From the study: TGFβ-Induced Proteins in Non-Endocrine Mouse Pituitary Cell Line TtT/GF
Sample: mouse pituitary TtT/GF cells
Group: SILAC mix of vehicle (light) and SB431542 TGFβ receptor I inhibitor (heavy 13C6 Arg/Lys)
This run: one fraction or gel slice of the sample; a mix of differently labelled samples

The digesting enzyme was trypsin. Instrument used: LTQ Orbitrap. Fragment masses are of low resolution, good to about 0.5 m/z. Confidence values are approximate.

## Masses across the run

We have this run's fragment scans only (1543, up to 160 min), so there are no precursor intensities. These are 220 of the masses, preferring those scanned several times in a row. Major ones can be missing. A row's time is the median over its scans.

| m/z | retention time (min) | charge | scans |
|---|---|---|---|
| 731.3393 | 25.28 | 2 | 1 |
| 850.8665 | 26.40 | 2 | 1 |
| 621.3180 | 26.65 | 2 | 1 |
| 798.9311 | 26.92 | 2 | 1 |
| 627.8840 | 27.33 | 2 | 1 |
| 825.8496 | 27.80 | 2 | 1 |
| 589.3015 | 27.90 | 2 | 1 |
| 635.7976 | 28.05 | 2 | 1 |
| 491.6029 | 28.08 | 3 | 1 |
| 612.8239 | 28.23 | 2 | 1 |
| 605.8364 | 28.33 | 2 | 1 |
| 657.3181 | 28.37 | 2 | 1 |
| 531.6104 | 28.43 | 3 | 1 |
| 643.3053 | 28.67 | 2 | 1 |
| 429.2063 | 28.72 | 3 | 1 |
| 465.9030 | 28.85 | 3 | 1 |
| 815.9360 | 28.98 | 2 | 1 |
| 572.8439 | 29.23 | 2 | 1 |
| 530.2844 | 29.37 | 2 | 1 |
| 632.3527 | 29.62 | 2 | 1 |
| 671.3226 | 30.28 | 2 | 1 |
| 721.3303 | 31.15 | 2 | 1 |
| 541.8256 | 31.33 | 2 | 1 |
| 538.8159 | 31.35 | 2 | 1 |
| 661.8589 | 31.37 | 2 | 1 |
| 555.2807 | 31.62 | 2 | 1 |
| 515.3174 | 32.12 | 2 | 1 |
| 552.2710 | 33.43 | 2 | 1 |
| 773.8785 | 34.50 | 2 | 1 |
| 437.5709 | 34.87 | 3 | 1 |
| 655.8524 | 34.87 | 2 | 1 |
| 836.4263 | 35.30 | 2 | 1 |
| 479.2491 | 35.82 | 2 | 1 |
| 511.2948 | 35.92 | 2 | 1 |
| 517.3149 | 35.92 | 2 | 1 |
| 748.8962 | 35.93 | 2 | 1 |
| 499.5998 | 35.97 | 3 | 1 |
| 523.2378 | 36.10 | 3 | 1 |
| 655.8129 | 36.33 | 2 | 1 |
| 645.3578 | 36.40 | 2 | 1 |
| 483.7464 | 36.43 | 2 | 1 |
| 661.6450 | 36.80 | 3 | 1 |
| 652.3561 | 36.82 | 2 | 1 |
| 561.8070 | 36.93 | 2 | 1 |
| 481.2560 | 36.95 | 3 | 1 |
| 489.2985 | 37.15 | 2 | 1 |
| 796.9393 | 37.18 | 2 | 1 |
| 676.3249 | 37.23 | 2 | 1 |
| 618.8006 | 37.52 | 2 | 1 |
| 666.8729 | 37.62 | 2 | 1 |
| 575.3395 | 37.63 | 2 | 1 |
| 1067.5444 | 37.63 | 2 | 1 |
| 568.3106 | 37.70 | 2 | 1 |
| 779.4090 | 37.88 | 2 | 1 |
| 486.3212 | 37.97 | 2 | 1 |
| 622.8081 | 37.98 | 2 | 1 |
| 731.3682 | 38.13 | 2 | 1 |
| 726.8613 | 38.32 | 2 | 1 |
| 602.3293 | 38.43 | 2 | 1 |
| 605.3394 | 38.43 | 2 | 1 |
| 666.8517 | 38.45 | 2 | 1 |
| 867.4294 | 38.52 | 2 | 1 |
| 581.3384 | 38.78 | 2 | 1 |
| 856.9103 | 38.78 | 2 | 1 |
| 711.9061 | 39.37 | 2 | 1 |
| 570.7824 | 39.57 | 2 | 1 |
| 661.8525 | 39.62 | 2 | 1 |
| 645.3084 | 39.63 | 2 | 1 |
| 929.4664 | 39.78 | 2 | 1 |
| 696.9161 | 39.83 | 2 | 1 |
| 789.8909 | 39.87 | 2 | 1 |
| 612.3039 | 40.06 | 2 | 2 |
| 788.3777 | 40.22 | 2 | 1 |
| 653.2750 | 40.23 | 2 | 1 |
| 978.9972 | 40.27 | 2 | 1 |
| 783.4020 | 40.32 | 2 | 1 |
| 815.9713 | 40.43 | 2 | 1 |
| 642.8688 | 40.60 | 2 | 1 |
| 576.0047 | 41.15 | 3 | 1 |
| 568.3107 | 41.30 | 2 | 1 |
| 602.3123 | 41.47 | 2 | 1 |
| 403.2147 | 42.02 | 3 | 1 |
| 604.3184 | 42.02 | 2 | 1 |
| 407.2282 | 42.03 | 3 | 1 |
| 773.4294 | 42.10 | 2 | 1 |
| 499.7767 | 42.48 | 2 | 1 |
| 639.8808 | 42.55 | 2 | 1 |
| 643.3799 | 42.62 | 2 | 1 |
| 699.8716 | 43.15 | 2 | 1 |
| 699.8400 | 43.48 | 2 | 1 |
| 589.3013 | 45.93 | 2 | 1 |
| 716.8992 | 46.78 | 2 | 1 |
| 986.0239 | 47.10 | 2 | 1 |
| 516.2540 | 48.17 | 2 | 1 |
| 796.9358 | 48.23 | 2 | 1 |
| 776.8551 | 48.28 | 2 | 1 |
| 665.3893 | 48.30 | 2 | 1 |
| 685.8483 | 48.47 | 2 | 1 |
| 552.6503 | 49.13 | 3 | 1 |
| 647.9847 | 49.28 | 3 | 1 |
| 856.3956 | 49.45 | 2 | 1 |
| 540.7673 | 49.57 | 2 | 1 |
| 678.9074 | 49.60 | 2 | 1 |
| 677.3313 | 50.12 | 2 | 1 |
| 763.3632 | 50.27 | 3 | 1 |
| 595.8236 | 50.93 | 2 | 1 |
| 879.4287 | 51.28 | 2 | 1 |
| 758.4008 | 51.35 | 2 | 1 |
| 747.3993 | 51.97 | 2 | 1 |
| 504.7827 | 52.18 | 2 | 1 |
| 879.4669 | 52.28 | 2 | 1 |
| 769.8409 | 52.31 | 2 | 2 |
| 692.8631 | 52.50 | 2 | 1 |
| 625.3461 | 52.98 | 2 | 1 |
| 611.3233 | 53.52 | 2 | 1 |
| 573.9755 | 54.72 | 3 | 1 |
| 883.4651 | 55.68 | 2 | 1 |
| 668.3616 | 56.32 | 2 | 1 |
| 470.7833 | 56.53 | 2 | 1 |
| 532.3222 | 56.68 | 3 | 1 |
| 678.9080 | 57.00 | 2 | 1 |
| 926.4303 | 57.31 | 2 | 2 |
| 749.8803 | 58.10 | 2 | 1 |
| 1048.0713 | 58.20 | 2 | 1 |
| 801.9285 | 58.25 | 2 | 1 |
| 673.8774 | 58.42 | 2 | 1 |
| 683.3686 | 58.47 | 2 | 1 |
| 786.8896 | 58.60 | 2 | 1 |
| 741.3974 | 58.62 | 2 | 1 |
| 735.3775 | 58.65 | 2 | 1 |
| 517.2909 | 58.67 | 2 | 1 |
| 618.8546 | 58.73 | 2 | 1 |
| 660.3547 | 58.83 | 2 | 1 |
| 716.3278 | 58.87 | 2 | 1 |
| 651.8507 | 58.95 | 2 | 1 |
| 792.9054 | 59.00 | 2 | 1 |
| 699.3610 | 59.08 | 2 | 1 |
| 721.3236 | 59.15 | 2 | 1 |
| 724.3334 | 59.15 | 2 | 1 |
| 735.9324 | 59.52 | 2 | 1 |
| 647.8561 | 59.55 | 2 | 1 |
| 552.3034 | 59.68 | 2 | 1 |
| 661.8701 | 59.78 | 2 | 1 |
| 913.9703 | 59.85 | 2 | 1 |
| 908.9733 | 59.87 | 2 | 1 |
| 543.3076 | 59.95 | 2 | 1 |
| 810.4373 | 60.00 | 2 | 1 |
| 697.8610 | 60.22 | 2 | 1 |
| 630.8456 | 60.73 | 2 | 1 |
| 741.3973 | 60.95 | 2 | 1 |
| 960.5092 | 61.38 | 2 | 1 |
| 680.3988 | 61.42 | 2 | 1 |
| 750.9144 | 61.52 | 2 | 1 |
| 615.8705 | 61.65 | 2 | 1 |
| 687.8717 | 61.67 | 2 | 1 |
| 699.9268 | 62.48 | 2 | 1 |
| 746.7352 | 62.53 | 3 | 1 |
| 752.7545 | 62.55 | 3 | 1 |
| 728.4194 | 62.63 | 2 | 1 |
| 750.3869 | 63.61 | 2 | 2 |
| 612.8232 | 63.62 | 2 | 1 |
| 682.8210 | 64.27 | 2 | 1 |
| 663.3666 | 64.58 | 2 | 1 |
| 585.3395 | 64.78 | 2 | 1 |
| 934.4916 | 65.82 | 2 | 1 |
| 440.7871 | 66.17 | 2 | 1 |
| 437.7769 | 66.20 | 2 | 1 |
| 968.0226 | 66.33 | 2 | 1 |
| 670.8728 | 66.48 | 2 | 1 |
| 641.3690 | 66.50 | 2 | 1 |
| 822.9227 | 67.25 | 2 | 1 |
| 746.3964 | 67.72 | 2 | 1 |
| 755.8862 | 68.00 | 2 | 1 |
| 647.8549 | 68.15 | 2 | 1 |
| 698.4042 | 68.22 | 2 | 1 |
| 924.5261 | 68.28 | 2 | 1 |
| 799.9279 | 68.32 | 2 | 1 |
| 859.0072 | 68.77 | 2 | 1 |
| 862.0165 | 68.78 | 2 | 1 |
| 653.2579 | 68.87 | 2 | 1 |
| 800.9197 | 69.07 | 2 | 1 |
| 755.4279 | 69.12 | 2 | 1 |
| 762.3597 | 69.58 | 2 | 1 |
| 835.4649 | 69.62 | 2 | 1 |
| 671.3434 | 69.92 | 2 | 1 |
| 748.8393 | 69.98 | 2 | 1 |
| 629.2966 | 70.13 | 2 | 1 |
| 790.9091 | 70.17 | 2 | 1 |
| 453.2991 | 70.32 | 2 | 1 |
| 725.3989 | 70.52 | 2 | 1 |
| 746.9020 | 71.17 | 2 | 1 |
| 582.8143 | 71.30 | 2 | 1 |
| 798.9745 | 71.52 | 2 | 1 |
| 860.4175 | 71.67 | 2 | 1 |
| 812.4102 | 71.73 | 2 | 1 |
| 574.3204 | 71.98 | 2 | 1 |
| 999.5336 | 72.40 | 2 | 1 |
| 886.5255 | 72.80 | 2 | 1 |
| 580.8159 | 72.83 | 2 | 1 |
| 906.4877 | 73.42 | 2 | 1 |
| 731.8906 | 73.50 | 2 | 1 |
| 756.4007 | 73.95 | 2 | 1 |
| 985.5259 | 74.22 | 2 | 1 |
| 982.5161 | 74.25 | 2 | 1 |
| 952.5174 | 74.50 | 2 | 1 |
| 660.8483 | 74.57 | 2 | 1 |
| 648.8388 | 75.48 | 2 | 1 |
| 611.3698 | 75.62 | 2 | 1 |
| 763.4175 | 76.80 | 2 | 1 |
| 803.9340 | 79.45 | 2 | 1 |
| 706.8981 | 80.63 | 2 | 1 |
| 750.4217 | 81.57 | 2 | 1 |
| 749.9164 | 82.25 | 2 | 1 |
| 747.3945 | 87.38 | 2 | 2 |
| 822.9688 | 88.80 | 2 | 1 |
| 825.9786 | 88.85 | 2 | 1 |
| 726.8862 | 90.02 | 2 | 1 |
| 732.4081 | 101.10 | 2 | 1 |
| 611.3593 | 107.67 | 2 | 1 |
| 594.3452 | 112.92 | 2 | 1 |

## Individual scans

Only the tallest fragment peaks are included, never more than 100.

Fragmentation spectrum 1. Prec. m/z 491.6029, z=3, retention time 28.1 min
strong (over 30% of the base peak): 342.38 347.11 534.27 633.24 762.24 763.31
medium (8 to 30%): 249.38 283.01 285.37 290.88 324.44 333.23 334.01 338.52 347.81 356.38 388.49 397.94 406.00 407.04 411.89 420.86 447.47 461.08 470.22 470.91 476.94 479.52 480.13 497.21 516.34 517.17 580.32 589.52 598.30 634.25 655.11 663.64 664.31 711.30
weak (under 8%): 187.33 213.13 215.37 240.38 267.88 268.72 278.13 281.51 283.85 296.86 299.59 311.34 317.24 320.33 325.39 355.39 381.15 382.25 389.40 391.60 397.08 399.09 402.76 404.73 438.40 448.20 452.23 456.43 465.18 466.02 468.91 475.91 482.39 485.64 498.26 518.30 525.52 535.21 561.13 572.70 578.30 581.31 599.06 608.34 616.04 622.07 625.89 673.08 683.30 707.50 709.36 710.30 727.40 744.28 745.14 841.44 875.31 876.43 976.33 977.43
Likeliest peptide: RKPDTIEVQQMK - high
Explained peaks: 762.24 (y6), 633.24 (y5), 763.31 (y6 iso1), 347.11 (b6-H2O 2+), 534.27 (y4 or b9 2+), 420.86 (b7 2+), 598.30 (b5 or b10 2+), 470.22 (b8 2+), 356.38 (b6 2+), 411.89 (b7-H2O 2+), 634.25 (y5 iso1), 517.17 (y4-NH3), 249.38 (b4 2+), 497.21 (b4), 711.30 (b6), 580.32 (b5-H2O), 664.31 (b11 2+), 875.31 (y7), 278.13 (y2), 876.43 (y7 iso1), 518.30 (y4-NH3 iso1), 382.25 (b3), 498.26 (b4 iso1)

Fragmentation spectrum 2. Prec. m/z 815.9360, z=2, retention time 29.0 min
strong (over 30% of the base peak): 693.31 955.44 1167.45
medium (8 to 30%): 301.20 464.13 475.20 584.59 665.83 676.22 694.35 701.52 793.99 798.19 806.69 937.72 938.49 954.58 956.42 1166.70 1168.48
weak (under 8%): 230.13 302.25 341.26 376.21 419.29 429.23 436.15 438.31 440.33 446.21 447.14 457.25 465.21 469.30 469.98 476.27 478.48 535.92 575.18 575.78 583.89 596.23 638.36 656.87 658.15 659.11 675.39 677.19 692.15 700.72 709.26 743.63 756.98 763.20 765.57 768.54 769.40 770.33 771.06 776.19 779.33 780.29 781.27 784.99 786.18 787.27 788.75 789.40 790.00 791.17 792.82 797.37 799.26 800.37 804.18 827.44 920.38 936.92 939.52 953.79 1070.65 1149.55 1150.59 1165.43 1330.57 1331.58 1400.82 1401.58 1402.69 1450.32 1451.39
Likeliest peptide: TQAYPDQK[+6.0201]PGTSGLR[+6.0201] - high
Explained peaks: 1167.45 (y11), 693.31 (y7), 955.44 (y9), 584.59 (y11 2+), 665.83 (y12 2+), 1168.48 (y11 iso1), 701.52 (y13 2+), 301.20 (b3), 938.49 (b8 or y9-NH3), 464.13 (b4), 956.42 (y9 iso1), 676.22 (b6), 694.35 (y7 iso1), 806.69 (prec-H2O 2+), 1401.58 (y13), 1330.57 (y12), 436.15 (a4), 1149.55 (y11-H2O), 446.21 (b4-H2O), 675.39 (y7-H2O), 478.48 (y9 2+), 786.18 (b7-H2O), 677.19 (b6 iso1), 1070.65 (y10), 776.19 (a7), 804.18 (b7), 596.23 (y6), 465.21 (b4 iso1), 1165.43 (a11), 1331.58 (y12 iso1), 1402.69 (y13 iso1)

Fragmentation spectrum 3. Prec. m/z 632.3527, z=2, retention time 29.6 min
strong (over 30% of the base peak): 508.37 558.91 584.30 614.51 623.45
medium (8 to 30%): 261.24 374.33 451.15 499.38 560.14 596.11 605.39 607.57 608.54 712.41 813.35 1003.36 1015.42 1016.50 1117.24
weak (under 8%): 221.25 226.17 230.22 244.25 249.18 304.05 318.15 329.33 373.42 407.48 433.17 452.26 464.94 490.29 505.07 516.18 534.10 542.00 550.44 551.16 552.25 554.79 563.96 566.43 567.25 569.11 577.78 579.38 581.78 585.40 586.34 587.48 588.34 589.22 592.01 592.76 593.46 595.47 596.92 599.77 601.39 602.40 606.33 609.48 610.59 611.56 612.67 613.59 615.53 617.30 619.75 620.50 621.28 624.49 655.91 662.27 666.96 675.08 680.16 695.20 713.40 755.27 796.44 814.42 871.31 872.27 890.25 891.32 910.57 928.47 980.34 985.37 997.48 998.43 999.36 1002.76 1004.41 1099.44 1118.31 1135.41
Likeliest peptide: FTSDTKPIINK - high
Explained peaks: 623.45 (prec-H2O 2+), 584.30 (y5), 508.37 (y9 2+), 558.91 (y10 2+), 813.35 (y7), 1015.42 (y9), 1003.36 (b9), 499.38 (y9-H2O 2+), 261.24 (y2), 1016.50 (y9 iso1), 451.15 (b4), 712.41 (y6), 374.33 (y3), 585.40 (y5 iso1), 928.47 (y8), 890.25 (b8), 1004.41 (b9 iso1), 814.42 (y7 iso1), 552.25 (b5), 249.18 (b2), 680.16 (b6), 796.44 (y7-NH3), 997.48 (y9-H2O), 985.37 (b9-H2O), 433.17 (b4-H2O), 534.10 (b5-H2O), 452.26 (b4 iso1), 662.27 (b6-H2O), 891.32 (b8 iso1), 318.15 (b3-H2O), 713.40 (y6 iso1)

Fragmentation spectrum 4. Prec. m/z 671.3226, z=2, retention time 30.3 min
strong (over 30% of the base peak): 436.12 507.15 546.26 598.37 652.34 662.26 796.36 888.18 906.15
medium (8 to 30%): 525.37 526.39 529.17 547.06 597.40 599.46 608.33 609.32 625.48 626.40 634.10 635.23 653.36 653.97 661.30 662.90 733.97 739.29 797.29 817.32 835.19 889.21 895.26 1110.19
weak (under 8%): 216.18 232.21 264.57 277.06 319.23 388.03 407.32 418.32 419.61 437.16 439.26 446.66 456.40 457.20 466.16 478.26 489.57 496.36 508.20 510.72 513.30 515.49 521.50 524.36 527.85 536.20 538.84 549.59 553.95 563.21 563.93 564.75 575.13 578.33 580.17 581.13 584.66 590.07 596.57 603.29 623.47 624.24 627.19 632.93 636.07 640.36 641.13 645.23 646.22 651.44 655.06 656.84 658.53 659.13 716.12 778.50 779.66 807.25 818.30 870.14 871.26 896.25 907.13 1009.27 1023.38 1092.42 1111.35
Likeliest peptide: C[+57.0215]ASQVGMTAPGTR[+6.0201] - high
Explained peaks: 796.36 (y8), 436.12 (y4), 662.26 (prec-H2O 2+), 507.15 (y5), 906.15 (b9), 546.26 (b5), 888.18 (b9-H2O), 608.33 (y6), 895.26 (y9), 797.29 (y8 iso1), 529.17 (b5-NH3), 739.29 (y7), 835.19 (b8), 733.97 (b7), 817.32 (b8-H2O), 1110.19 (y11), 609.32 (y6 iso1), 1111.35 (y11 iso1), 907.13 (b9 iso1), 437.16 (y4 iso1), 716.12 (b7-H2O), 1023.38 (y10), 508.20 (y5 iso1), 896.25 (y9 iso1), 1092.42 (y11-H2O)

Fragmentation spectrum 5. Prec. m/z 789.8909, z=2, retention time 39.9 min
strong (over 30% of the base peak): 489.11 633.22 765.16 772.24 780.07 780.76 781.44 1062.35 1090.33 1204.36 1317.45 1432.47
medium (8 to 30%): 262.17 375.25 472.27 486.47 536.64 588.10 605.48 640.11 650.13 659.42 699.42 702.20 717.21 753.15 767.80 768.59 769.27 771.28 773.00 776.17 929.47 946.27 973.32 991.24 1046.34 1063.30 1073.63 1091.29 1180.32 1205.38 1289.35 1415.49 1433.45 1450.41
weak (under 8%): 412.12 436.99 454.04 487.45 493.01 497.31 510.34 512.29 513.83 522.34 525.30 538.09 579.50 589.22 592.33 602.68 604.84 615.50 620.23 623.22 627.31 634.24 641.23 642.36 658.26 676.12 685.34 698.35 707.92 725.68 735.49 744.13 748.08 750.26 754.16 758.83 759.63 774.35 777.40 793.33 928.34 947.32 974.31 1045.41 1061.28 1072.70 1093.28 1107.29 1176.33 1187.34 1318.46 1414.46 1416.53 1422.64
Likeliest peptide: RNQSFC[+57.0215]PTVNLDK - high
Explained peaks: 1090.33 (b9), 1432.47 (b12), 633.22 (b5), 780.76 (prec-H2O 2+), 1317.45 (b11), 1204.36 (b10), 489.11 (y4), 991.24 (b8), 1433.45 (b12 iso1), 946.27 (y8), 1415.49 (b12-NH3), 588.10 (y5), 973.32 (b8-H2O), 375.25 (y3), 262.17 (y2), 1091.29 (b9 iso1), 769.27 (y7-NH3), 776.17 (b6-NH3), 1180.32 (y10), 1205.38 (b10 iso1), 1318.46 (b11 iso1), 947.32 (y8 iso1), 1187.34 (b10-NH3), 1422.64 (y12), 1093.28 (y9), 1414.46 (b12-H2O), 928.34 (y8-H2O), 634.24 (b5 iso1), 589.22 (y5 iso1), 1416.53 (b12-NH3 iso1)

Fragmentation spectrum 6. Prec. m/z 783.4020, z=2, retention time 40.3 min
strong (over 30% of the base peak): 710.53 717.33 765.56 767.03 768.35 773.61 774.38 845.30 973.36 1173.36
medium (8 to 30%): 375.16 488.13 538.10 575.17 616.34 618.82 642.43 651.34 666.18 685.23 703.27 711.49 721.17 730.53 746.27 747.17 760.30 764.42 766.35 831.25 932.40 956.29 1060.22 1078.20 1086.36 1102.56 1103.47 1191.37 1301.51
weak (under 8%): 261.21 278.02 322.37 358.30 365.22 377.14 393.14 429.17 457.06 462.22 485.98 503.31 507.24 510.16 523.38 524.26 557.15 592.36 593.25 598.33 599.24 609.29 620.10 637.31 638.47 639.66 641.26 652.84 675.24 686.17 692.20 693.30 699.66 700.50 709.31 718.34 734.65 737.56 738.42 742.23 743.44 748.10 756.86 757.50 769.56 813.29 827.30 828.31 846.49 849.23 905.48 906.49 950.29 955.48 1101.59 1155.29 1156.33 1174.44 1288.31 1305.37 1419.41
Likeliest peptide: YTGASLQGATQLNNK - high
Explained peaks: 845.30 (y8), 717.33 (y6), 973.36 (y9), 1173.36 (y11), 375.16 (y3 or b4-H2O), 1086.36 (y10), 575.17 (b6-H2O), 703.27 (b7-H2O), 956.29 (y9-NH3), 488.13 (y4), 721.17 (b7), 1191.37 (b12), 1078.20 (b11), 642.43 (y13-H2O 2+), 760.30 (b8-H2O), 616.34 (y5), 831.25 (b9-H2O), 932.40 (b10-H2O), 1060.22 (b11-H2O), 1301.51 (y13), 651.34 (y13 2+), 849.23 (b9), 593.25 (b6), 1305.37 (b13), 828.31 (y8-NH3), 718.34 (y6 iso1), 955.48 (y9-H2O), 950.29 (b10), 1419.41 (b14), 393.14 (b4), 827.30 (y8-H2O), 846.49 (y8 iso1)

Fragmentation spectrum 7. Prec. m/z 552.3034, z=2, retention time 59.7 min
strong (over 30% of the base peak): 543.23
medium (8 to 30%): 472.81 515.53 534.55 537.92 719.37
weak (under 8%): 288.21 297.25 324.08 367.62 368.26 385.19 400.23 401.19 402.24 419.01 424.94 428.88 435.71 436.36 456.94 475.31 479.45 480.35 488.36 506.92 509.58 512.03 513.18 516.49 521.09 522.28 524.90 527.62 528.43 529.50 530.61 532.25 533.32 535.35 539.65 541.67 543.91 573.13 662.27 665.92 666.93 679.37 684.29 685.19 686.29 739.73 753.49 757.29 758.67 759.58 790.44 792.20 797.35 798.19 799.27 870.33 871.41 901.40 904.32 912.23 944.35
Likeliest peptide: QANAGLFNLR - high
Explained peaks: 543.23 (prec-H2O 2+), 719.37 (y6), 684.29 (b7-H2O), 402.24 (y3), 904.32 (y8), 662.27 (y5), 368.26 (b4-NH3), 532.25 (y4-NH3), 798.19 (b8-H2O), 790.44 (y7)

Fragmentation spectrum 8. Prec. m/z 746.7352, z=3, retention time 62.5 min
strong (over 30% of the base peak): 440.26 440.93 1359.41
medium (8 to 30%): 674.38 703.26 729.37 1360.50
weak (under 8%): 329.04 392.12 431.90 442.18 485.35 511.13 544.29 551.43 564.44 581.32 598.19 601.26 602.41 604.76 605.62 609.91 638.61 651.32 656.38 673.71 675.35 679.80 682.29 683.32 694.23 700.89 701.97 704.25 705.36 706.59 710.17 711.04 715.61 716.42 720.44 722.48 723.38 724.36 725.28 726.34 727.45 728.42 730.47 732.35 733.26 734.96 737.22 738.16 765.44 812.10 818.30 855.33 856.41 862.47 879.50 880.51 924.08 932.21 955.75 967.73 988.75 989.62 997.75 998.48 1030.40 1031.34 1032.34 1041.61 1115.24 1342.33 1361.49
Likeliest peptide: MIMATNRPDTLDPALLRPGR - high
Explained peaks: 440.26 (y8 2+), 1359.41 (b12), 1360.50 (b12 iso1), 703.26 (y19 3+), 1030.40 (b9), 604.76 (y11 2+), 329.04 (y3), 1031.34 (b9 iso1), 879.50 (y8), 694.23 (y6-NH3), 598.19 (y5), 880.51 (y8 iso1)

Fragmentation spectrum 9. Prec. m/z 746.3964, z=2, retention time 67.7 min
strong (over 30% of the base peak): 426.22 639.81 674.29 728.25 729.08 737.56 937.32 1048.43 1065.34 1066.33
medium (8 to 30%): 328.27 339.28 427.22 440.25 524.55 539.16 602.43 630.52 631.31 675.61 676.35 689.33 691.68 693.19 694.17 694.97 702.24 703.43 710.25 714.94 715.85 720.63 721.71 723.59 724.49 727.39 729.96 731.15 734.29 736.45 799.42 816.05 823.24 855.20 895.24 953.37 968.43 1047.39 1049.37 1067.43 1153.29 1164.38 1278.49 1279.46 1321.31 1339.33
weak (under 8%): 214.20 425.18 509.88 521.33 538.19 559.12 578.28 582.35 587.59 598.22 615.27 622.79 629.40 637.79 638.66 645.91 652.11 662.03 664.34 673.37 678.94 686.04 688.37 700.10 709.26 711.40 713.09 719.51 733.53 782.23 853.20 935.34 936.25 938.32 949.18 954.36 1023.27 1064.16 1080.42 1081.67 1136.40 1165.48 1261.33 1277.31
Likeliest peptide: NVNVQNFHISWK[+6.0201] - high
Explained peaks: 639.81 (y10 2+), 1066.33 (b9), 1065.34 (y8), 737.56 (prec-H2O 2+), 426.22 (y3), 937.32 (y7), 1048.43 (b9-H2O or y8-NH3), 1278.49 (y10), 676.35 (y5), 539.16 (y4), 1164.38 (y9), 953.37 (b8), 823.24 (y6), 1153.29 (b10), 1067.43 (b9 iso1), 689.33 (y11 2+), 816.05 (b7), 1339.33 (b11), 339.28 (y2), 1047.39 (y8-H2O), 1279.46 (y10 iso1), 954.36 (b8 iso1), 936.25 (b8-NH3), 1136.40 (b10-NH3), 1165.48 (y9 iso1), 538.19 (b5-NH3), 938.32 (y7 iso1), 652.11 (b6-NH3), 935.34 (b8-H2O)

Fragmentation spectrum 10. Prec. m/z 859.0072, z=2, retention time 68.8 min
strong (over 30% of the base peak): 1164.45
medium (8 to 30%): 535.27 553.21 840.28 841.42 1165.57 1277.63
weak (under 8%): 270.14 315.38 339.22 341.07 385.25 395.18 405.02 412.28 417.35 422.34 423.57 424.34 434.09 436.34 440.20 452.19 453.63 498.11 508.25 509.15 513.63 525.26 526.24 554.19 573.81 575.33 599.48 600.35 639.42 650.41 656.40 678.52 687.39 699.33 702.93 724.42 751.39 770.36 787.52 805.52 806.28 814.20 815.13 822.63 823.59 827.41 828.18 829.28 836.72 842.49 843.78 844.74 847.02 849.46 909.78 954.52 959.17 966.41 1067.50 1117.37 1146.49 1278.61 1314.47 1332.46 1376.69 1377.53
Likeliest peptide: TPAAVLPTPVAVSQPIR - high
Explained peaks: 1164.45 (y11), 1277.63 (y12), 1165.57 (y11 iso1), 535.27 (b6-H2O), 553.21 (b6), 440.20 (b5), 966.41 (y9), 1146.49 (y11-H2O), 525.26 (a6), 341.07 (b4), 639.42 (y12 2+), 1278.61 (y12 iso1), 1376.69 (y13), 385.25 (y3), 1067.50 (y10), 1377.53 (y13 iso1), 554.19 (b6 iso1)

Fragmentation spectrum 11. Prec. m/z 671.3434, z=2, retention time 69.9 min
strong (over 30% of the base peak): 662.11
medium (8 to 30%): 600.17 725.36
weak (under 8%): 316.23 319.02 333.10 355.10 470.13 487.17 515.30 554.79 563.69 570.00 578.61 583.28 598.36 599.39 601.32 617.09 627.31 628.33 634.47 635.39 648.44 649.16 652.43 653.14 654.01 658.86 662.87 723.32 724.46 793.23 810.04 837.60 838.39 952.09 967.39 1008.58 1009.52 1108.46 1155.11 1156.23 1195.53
Likeliest peptide: QGFGNLPIC[+57.0215]MAK[+6.0201] - high
Explained peaks: 662.11 (prec-H2O 2+), 725.36 (y6), 600.17 (b6-NH3), 515.30 (y4), 838.39 (y7), 487.17 (b5-NH3), 599.39 (b6-H2O), 1009.52 (y9), 1195.53 (y11-H2O), 617.09 (b6), 601.32 (b6-NH3 iso1)

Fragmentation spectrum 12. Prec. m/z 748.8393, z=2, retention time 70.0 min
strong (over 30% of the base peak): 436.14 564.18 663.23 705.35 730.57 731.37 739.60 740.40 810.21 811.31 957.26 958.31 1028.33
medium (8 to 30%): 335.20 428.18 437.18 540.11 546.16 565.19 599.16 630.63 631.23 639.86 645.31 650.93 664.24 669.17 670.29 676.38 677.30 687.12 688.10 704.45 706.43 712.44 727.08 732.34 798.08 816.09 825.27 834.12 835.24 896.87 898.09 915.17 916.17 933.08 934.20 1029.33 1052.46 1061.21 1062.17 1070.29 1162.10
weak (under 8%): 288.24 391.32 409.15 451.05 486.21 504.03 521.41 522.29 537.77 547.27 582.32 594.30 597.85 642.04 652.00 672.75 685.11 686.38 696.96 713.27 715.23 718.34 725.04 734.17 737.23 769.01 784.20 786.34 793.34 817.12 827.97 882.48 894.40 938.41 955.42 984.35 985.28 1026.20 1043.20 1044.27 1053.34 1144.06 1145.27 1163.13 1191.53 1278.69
Likeliest peptide: MSSYAFFVQTC[+57.0215]R - high
Explained peaks: 564.18 (y4), 810.21 (y6), 957.26 (y7), 739.60 (prec-H2O 2+), 663.23 (y5), 436.14 (y3), 958.31 (y7 iso1), 1028.33 (y8), 811.31 (y6 iso1), 915.17 (b8-H2O), 664.24 (y5 iso1), 565.19 (y4 iso1), 335.20 (y2), 933.08 (b8), 687.12 (b6), 1029.33 (y8 iso1), 669.17 (b6-H2O), 916.17 (b8-H2O iso1), 546.16 (y4-H2O), 816.09 (b7-H2O), 540.11 (b5), 934.20 (b8 iso1), 639.86 (y10 2+), 834.12 (b7), 1061.21 (b9), 688.10 (b6 iso1), 670.29 (b6-H2O iso1), 437.18 (y3 iso1), 1043.20 (b9-H2O), 451.05 (b4-H2O), 817.12 (b7-H2O iso1), 1191.53 (y9), 547.27 (y4-H2O iso1)

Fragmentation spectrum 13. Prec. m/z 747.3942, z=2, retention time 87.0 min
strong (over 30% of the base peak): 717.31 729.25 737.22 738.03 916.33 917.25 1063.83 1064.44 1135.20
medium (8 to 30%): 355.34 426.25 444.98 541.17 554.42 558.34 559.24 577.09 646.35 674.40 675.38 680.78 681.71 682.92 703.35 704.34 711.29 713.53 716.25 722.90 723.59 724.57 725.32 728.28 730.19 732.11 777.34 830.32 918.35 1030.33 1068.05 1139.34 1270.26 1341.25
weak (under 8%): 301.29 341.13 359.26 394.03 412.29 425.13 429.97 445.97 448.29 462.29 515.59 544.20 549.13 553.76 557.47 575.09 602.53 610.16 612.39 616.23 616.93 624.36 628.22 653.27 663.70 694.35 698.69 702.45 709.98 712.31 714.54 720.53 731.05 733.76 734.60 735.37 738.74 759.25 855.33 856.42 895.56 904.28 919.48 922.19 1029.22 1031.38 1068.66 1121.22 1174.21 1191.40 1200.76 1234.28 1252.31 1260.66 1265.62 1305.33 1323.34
Likeliest peptide: STGLAFSLYQAMAK[+6.0201] - high
Explained peaks: 738.03 (prec-H2O 2+), 917.25 (y8), 1135.20 (y10), 717.31 (y6), 1064.44 (y9), 1270.26 (b12), 830.32 (y7), 918.35 (y8 iso1), 1139.34 (b11), 559.24 (b6-H2O or y10-H2O 2+), 1341.25 (b13), 577.09 (b6), 426.25 (y4), 777.34 (b8), 429.97 (b5), 759.25 (b8-H2O), 1252.31 (b12-H2O), 922.19 (b9-H2O), 549.13 (a6), 1323.34 (b13-H2O), 341.13 (b4-H2O)

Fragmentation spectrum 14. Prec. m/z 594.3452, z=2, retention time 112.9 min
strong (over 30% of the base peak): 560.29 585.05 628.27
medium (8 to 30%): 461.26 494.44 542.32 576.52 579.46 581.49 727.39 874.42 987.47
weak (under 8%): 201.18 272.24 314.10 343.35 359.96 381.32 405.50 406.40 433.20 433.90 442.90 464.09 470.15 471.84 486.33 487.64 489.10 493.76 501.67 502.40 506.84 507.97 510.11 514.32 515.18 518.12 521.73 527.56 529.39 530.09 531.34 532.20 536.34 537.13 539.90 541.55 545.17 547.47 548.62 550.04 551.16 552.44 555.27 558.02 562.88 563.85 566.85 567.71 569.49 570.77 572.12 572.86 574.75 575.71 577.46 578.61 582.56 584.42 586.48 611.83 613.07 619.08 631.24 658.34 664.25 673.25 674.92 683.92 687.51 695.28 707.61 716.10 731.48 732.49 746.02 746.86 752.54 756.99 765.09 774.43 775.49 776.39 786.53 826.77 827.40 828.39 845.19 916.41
Likeliest peptide: SILFVPTSAPR - high
Explained peaks: 628.27 (y6), 585.05 (prec-H2O 2+), 560.29 (b5), 727.39 (y7), 874.42 (y8), 542.32 (b5-H2O), 494.44 (y9 2+), 461.26 (b4), 987.47 (y9), 916.41 (b9), 314.10 (b3), 827.40 (b8-H2O), 272.24 (y2), 433.20 (a4), 828.39 (b8-H2O iso1)

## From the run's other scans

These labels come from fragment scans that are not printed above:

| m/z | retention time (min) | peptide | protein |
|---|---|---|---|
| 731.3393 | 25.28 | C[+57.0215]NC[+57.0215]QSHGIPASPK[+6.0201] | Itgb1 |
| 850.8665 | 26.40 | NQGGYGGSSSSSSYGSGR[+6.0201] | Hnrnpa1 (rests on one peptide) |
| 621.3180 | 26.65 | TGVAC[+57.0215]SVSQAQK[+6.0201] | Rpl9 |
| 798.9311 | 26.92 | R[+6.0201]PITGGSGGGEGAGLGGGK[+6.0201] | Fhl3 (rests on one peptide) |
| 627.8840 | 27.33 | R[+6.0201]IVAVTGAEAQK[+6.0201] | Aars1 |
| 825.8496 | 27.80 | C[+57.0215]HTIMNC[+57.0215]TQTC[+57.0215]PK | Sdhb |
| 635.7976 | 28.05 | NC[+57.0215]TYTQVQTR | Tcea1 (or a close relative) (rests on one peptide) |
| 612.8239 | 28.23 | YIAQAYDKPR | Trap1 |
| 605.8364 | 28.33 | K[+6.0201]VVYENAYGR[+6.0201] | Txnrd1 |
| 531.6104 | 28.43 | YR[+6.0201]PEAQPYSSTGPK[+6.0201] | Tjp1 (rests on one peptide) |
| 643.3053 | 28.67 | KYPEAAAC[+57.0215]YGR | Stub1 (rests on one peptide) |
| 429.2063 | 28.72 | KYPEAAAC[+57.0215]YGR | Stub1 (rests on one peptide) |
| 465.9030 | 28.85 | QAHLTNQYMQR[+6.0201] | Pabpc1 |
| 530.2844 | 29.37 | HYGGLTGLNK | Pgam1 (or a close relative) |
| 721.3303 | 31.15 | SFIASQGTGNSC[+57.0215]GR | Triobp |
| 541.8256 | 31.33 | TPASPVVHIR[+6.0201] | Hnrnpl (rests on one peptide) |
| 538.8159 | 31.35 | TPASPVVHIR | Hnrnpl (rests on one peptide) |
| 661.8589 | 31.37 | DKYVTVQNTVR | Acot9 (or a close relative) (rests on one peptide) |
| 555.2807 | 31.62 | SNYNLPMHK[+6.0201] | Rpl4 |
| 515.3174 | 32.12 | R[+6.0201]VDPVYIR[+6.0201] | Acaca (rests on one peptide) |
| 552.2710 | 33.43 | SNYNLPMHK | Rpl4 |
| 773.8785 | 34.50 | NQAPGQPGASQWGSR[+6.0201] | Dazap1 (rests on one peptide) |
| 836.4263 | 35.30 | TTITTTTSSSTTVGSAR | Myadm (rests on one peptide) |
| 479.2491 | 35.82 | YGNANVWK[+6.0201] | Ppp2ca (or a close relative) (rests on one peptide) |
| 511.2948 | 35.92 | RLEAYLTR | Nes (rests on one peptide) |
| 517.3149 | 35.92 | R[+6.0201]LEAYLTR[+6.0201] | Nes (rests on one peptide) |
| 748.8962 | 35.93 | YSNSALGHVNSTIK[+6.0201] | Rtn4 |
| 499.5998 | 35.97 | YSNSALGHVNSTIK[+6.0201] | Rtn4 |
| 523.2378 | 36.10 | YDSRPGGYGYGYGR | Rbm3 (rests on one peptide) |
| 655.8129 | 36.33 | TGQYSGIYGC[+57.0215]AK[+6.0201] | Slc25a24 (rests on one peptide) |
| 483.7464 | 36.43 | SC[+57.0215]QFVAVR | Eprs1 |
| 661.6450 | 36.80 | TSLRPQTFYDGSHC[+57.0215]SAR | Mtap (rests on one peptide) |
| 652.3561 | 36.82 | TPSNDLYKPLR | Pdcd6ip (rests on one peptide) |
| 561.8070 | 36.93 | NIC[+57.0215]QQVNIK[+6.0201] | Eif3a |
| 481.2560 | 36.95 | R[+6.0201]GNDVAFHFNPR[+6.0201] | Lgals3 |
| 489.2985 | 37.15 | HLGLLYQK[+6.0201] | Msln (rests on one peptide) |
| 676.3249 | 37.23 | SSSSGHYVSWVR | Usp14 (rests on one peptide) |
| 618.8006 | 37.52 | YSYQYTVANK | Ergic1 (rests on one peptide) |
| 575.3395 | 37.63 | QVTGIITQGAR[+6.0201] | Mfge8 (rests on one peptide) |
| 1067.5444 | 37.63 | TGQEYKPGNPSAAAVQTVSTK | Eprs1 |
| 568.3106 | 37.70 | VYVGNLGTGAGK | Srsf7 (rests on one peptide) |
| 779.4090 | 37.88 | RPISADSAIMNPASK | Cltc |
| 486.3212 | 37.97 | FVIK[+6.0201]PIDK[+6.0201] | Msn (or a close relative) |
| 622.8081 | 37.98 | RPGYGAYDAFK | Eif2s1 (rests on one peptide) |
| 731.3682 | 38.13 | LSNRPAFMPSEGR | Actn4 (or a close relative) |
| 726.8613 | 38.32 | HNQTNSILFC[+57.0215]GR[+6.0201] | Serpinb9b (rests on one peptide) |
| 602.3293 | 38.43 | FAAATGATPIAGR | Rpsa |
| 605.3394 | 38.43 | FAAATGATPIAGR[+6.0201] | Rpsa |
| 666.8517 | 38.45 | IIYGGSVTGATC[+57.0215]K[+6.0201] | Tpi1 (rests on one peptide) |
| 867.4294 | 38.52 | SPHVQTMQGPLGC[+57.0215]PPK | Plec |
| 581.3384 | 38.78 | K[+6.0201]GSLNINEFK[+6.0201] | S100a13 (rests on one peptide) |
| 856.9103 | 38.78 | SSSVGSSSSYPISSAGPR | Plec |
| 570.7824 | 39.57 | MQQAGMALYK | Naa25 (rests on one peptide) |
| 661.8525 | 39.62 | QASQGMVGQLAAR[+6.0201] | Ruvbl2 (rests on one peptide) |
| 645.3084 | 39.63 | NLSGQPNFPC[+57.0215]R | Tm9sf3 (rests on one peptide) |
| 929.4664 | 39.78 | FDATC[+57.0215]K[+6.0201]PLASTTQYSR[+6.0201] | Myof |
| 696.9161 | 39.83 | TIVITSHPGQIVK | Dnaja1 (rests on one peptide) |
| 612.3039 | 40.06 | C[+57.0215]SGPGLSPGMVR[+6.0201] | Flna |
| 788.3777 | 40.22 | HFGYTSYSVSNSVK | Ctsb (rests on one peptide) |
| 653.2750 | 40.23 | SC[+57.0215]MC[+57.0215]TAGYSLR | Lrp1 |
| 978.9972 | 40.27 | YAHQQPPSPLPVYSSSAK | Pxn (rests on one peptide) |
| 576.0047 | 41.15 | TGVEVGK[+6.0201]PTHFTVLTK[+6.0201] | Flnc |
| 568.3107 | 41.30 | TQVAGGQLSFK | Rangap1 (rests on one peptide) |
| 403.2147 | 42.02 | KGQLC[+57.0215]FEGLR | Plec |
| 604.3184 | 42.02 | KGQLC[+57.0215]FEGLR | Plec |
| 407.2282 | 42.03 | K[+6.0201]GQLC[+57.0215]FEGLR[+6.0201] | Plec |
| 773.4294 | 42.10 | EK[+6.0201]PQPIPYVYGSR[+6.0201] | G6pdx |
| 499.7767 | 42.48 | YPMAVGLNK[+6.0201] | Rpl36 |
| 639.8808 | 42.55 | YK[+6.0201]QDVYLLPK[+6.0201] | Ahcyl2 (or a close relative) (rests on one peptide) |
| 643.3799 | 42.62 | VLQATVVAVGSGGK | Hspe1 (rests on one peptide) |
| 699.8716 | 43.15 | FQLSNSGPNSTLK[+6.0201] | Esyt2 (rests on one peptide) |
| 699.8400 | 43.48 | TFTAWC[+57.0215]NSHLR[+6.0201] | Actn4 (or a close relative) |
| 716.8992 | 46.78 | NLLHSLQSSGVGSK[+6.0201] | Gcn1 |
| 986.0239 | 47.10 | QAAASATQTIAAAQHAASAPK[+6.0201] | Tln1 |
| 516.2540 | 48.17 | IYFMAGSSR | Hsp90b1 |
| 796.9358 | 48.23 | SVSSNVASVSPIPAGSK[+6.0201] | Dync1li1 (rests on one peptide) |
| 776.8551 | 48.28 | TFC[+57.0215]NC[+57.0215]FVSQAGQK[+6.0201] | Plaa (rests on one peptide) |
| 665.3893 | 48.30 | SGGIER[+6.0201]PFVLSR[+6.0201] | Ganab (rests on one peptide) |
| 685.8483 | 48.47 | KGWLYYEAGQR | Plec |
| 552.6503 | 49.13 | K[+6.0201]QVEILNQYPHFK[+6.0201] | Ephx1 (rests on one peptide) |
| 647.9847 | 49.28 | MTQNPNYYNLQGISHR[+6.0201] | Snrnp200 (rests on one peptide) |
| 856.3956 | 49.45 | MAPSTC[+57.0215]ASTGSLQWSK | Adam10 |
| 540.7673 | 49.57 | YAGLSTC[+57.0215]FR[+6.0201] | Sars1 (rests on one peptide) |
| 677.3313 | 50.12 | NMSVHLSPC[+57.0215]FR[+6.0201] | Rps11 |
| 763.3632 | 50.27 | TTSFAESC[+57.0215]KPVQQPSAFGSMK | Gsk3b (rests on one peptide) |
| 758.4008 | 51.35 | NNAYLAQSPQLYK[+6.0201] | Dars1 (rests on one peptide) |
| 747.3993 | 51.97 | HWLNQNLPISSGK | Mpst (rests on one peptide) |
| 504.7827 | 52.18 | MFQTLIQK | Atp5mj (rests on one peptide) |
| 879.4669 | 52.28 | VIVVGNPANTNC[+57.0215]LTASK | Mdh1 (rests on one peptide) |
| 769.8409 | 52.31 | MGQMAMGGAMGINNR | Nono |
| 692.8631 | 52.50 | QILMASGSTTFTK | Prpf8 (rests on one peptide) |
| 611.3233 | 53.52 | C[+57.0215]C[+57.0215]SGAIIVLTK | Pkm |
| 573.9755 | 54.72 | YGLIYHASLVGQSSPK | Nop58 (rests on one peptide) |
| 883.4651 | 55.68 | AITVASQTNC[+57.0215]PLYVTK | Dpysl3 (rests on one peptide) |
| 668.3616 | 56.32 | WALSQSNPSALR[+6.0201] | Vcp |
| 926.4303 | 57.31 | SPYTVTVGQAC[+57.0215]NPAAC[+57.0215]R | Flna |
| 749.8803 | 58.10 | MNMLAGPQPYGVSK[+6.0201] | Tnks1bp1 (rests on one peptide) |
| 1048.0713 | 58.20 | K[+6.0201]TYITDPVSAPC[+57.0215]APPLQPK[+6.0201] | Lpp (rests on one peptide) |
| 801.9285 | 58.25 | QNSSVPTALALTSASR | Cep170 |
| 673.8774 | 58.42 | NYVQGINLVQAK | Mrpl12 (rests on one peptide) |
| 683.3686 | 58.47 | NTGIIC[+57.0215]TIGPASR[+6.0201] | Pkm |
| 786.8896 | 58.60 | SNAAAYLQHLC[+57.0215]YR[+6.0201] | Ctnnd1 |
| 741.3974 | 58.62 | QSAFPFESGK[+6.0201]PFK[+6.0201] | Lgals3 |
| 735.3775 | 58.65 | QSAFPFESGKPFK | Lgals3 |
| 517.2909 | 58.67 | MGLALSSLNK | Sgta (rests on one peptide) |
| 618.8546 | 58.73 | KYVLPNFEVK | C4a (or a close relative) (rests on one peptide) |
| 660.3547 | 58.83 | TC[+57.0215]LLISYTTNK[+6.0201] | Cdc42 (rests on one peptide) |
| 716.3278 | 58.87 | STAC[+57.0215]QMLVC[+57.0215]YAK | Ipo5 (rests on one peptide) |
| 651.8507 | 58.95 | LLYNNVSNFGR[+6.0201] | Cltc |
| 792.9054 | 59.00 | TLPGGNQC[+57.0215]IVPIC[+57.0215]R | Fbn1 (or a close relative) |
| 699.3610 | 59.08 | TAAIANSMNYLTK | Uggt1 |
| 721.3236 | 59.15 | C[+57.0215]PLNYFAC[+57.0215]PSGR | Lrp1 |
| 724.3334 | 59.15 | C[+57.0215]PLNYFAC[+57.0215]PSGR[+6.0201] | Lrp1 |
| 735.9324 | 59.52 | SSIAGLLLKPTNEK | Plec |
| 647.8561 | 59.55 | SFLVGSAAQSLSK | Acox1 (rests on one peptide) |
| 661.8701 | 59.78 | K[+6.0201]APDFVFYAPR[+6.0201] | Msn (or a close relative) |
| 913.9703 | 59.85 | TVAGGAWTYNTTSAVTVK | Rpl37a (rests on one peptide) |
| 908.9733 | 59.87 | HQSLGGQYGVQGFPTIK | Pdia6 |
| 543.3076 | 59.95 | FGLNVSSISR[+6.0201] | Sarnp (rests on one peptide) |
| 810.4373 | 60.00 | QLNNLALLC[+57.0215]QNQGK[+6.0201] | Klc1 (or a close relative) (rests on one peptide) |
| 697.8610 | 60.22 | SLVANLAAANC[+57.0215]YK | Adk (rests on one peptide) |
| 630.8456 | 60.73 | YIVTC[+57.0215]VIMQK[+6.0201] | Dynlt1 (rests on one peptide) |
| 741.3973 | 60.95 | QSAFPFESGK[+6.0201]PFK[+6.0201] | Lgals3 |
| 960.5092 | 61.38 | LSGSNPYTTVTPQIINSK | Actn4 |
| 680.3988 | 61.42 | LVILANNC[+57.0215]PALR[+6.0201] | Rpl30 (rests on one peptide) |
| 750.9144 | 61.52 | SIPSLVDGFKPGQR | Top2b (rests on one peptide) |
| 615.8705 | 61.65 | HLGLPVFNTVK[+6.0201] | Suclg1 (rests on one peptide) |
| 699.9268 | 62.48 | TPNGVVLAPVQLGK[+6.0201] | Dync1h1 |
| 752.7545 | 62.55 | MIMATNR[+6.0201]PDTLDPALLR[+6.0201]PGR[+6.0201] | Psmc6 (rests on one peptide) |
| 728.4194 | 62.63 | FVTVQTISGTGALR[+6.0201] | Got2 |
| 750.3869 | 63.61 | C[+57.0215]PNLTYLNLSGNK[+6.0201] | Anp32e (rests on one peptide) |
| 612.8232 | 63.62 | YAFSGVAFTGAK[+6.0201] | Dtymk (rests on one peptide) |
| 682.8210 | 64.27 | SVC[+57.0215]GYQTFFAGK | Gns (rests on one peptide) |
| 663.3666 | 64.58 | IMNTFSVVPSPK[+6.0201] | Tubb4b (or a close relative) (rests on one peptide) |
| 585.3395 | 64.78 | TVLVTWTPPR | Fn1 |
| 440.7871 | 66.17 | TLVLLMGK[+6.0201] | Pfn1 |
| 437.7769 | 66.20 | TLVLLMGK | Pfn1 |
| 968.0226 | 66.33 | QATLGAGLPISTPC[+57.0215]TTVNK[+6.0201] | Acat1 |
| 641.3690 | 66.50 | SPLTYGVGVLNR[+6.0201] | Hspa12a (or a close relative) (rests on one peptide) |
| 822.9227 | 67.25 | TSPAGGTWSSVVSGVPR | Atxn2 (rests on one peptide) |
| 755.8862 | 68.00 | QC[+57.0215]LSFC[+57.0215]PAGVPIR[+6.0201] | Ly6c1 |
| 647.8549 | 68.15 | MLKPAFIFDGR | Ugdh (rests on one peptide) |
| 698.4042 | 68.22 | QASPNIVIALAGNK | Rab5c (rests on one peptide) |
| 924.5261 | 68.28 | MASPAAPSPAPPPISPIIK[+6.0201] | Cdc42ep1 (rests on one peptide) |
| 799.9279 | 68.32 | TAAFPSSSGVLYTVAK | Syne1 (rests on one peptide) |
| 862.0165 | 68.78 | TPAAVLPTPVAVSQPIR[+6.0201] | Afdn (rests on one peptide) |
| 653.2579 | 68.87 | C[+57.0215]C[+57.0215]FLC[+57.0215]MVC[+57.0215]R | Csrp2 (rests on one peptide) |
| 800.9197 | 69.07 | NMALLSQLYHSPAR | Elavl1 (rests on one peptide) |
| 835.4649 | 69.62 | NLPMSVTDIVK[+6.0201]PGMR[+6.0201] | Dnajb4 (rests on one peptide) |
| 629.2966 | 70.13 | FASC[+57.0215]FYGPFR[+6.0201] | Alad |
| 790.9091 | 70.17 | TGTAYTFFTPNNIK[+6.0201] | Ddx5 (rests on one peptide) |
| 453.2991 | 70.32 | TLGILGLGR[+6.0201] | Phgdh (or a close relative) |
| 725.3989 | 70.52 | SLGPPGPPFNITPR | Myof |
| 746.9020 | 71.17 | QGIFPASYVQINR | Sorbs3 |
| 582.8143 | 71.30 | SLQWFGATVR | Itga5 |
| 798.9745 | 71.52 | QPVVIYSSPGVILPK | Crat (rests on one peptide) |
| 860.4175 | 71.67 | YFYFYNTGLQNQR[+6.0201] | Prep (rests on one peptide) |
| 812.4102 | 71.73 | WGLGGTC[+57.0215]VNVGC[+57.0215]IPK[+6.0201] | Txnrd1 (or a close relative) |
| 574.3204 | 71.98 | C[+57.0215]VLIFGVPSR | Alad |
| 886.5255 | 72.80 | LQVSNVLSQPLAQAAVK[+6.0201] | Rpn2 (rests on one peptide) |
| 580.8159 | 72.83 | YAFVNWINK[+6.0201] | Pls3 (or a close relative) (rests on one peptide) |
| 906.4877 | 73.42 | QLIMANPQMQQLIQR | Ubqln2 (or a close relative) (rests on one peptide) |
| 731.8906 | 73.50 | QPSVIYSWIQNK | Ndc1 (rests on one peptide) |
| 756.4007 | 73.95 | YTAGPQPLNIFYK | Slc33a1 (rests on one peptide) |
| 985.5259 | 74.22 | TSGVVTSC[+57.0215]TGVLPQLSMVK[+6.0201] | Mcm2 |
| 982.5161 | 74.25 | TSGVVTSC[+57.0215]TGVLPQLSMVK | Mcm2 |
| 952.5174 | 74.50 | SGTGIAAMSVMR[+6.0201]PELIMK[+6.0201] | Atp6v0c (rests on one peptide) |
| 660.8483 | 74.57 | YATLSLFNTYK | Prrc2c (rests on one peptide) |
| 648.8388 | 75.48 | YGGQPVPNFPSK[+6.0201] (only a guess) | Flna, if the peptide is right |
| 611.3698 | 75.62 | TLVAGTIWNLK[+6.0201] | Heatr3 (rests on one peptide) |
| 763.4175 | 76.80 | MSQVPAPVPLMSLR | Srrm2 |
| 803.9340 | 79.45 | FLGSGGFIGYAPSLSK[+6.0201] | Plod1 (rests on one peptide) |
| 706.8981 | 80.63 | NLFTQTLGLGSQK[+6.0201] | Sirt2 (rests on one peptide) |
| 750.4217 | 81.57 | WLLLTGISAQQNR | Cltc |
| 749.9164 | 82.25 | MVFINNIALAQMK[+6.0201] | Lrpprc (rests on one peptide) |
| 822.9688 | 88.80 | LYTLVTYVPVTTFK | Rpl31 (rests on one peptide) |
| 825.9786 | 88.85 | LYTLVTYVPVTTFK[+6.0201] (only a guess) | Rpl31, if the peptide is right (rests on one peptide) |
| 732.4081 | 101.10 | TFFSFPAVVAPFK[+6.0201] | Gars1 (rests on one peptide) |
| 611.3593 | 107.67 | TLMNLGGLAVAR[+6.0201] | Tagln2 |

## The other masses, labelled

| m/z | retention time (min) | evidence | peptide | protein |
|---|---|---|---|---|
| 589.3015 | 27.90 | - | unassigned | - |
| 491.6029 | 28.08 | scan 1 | RKPDTIEVQQMK | Msn (or a close relative) |
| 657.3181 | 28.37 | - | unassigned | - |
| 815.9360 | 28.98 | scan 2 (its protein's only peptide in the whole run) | TQAYPDQK[+6.0201]PGTSGLR[+6.0201] | Pgm1 (rests on one peptide) |
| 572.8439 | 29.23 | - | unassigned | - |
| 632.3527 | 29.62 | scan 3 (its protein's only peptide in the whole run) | FTSDTKPIINK | Nup93 (rests on one peptide) |
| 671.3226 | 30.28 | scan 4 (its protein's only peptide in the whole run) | C[+57.0215]ASQVGMTAPGTR[+6.0201] | Cnn2 (rests on one peptide) |
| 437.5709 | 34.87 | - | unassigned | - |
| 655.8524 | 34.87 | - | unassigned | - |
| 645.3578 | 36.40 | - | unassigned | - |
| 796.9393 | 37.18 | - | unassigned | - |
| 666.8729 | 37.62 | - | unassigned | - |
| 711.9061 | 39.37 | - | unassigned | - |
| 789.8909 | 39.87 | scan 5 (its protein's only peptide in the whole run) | RNQSFC[+57.0215]PTVNLDK | Rpl27a (rests on one peptide) |
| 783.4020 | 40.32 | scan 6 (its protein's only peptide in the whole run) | YTGASLQGATQLNNK | Hdac3 (rests on one peptide) |
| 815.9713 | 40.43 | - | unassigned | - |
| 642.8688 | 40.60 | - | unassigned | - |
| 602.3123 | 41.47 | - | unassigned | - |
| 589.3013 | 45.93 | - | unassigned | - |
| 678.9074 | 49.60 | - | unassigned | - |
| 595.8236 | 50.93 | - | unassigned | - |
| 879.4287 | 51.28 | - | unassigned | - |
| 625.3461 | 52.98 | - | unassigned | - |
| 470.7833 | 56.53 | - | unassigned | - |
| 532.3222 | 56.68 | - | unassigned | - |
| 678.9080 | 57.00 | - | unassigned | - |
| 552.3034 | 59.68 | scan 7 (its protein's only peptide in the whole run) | QANAGLFNLR | Thop1 (rests on one peptide) |
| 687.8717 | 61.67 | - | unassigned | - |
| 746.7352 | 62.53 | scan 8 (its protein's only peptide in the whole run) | MIMATNRPDTLDPALLRPGR | Psmc6 (rests on one peptide) |
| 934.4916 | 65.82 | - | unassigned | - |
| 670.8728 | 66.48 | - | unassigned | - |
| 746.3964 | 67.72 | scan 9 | NVNVQNFHISWK[+6.0201] | Actn4 |
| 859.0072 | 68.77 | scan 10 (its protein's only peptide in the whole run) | TPAAVLPTPVAVSQPIR | Afdn (rests on one peptide) |
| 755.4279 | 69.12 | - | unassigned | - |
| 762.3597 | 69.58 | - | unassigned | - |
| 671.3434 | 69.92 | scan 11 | QGFGNLPIC[+57.0215]MAK[+6.0201] | Mthfd1l (or a close relative) |
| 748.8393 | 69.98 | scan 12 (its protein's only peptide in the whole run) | MSSYAFFVQTC[+57.0215]R | Hmgb1 (or a close relative) (rests on one peptide) |
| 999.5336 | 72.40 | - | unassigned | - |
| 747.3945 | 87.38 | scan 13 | STGLAFSLYQAMAK[+6.0201] | Serpinh1 |
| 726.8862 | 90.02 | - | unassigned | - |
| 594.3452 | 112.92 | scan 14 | SILFVPTSAPR | Hsp90b1 |

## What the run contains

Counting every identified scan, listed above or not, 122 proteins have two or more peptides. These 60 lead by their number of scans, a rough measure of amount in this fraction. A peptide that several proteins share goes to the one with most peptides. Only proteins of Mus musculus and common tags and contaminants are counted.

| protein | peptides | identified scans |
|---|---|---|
| Reticulon-4 (Rtn4, Q99P72) | 2 | 45 |
| Filamin-A (Flna, Q8BTM8) | 10 | 38 |
| Profilin-1 (Pfn1, P62962) | 2 | 29 |
| Tubulin alpha-1A chain (Tuba1a, P68369) (or a close relative) | 2 | 27 |
| Pyruvate kinase PKM (Pkm, P52480) | 3 | 24 |
| Endoplasmin (Hsp90b1, P08113) | 2 | 24 |
| Plectin (Plec, Q9QXS1) | 10 | 19 |
| Transgelin-2 (Tagln2, Q9WVA4) | 2 | 14 |
| Alpha-actinin-4 (Actn4, P57780) | 5 | 13 |
| Clathrin heavy chain 1 (Cltc, Q68FD5) | 6 | 11 |
| Stress-70 protein, mitochondrial (Hspa9, P38647) | 2 | 11 |
| Fibronectin (Fn1, P11276) | 6 | 10 |
| Protein disulfide-isomerase A3 (Pdia3, P27773) | 2 | 10 |
| Myoferlin (Myof, Q69ZN7) | 3 | 7 |
| Bifunctional glutamate/proline--tRNA ligase (Eprs1, Q8CGC7) | 3 | 7 |
| Small ribosomal subunit protein uS2 (Rpsa, P14206) | 3 | 7 |
| Prolow-density lipoprotein receptor-related protein 1 (Lrp1, Q91ZX7) | 4 | 6 |
| Histone H4 (H4c1, P62806) | 3 | 6 |
| Glyceraldehyde-3-phosphate dehydrogenase (Gapdh, P16858) | 3 | 6 |
| Galectin-3 (Lgals3, P16110) | 2 | 6 |
| Glucose-6-phosphate 1-dehydrogenase X (G6pdx, Q00612) | 2 | 6 |
| Cytochrome c, somatic (Cycs, P62897) | 2 | 6 |
| Large ribosomal subunit protein uL4 (Rpl4, Q9D8E6) | 3 | 5 |
| Cytoplasmic dynein 1 heavy chain 1 (Dync1h1, Q9JHU4) | 3 | 5 |
| Moesin (Msn, P26041) (or a close relative) | 3 | 5 |
| Talin-1 (Tln1, P26039) | 3 | 5 |
| Integrin beta-1 (Itgb1, P09055) | 3 | 5 |
| Elongation factor 2 (Eef2, P58252) | 2 | 5 |
| Fibulin-2 (Fbln2, P37889) | 2 | 5 |
| Polyadenylate-binding protein 1 (Pabpc1, P29341) | 2 | 5 |
| Transitional endoplasmic reticulum ATPase (Vcp, Q01853) | 2 | 5 |
| Lymphocyte antigen 6C1 (Ly6c1, P0CW02) | 2 | 5 |
| Protein transport protein Sec31A (Sec31a, Q3UPL0) | 3 | 4 |
| Serine/arginine repetitive matrix protein 2 (Srrm2, Q8BTI8) | 3 | 4 |
| DNA-directed RNA polymerase II subunit RPB1 (Polr2a, P08775) | 3 | 4 |
| Phosphoglycerate mutase 1 (Pgam1, Q9DBJ1) | 3 | 4 |
| Protein NDRG1 (Ndrg1, Q62433) | 3 | 4 |
| Keratin, type II cytoskeletal 1 (KRT1, P04264, Homo sapiens), a common contaminant | 3 | 4 |
| Actin, cytoplasmic 2 (Actg1, P63260) (or a close relative) | 2 | 4 |
| Zyxin (Zyx, Q62523) | 2 | 4 |
| MICOS complex subunit Mic60 (Immt, Q8CAQ8) | 2 | 4 |
| 26S proteasome non-ATPase regulatory subunit 1 (Psmd1, Q3TXS7) | 2 | 4 |
| Non-POU domain-containing octamer-binding protein (Nono, Q99K48) | 2 | 4 |
| Glutamate dehydrogenase 1, mitochondrial (Glud1, P26443) | 2 | 4 |
| Lipase maturation factor 2 (Lmf2, Q8C3X8) | 2 | 4 |
| Acetyl-CoA acetyltransferase, mitochondrial (Acat1, Q8QZT1) | 2 | 4 |
| Serpin H1 (Serpinh1, P19324) | 2 | 4 |
| 3-ketoacyl-CoA thiolase, mitochondrial (Acaa2, Q8BWT1) | 2 | 4 |
| Thioredoxin reductase 1, cytoplasmic (Txnrd1, Q9JMH6) | 2 | 4 |
| Sarcoplasmic/endoplasmic reticulum calcium ATPase 2 (Atp2a2, O55143) (or a close relative) | 2 | 4 |
| Cullin-associated NEDD8-dissociated protein 1 (Cand1, Q6ZQ38) | 2 | 4 |
| D-3-phosphoglycerate dehydrogenase (Phgdh, Q61753) | 2 | 4 |
| Phenylalanine--tRNA ligase beta subunit (Farsb, Q9WUA2) | 2 | 4 |
| Spectrin alpha chain, non-erythrocytic 1 (Sptan1, P16546) | 2 | 4 |
| Eukaryotic translation initiation factor 3 subunit A (Eif3a, P23116) | 3 | 3 |
| Integrin alpha-5 (Itga5, P11688) | 3 | 3 |
| Ras GTPase-activating-like protein IQGAP1 (Iqgap1, Q9JKF1) | 3 | 3 |
| 26S proteasome non-ATPase regulatory subunit 11 (Psmd11, Q8BG32) | 3 | 3 |
| Myb-binding protein 1A (Mybbp1a, Q7TPV4) | 3 | 3 |
| Vinculin (Vcl, Q64727) | 3 | 3 |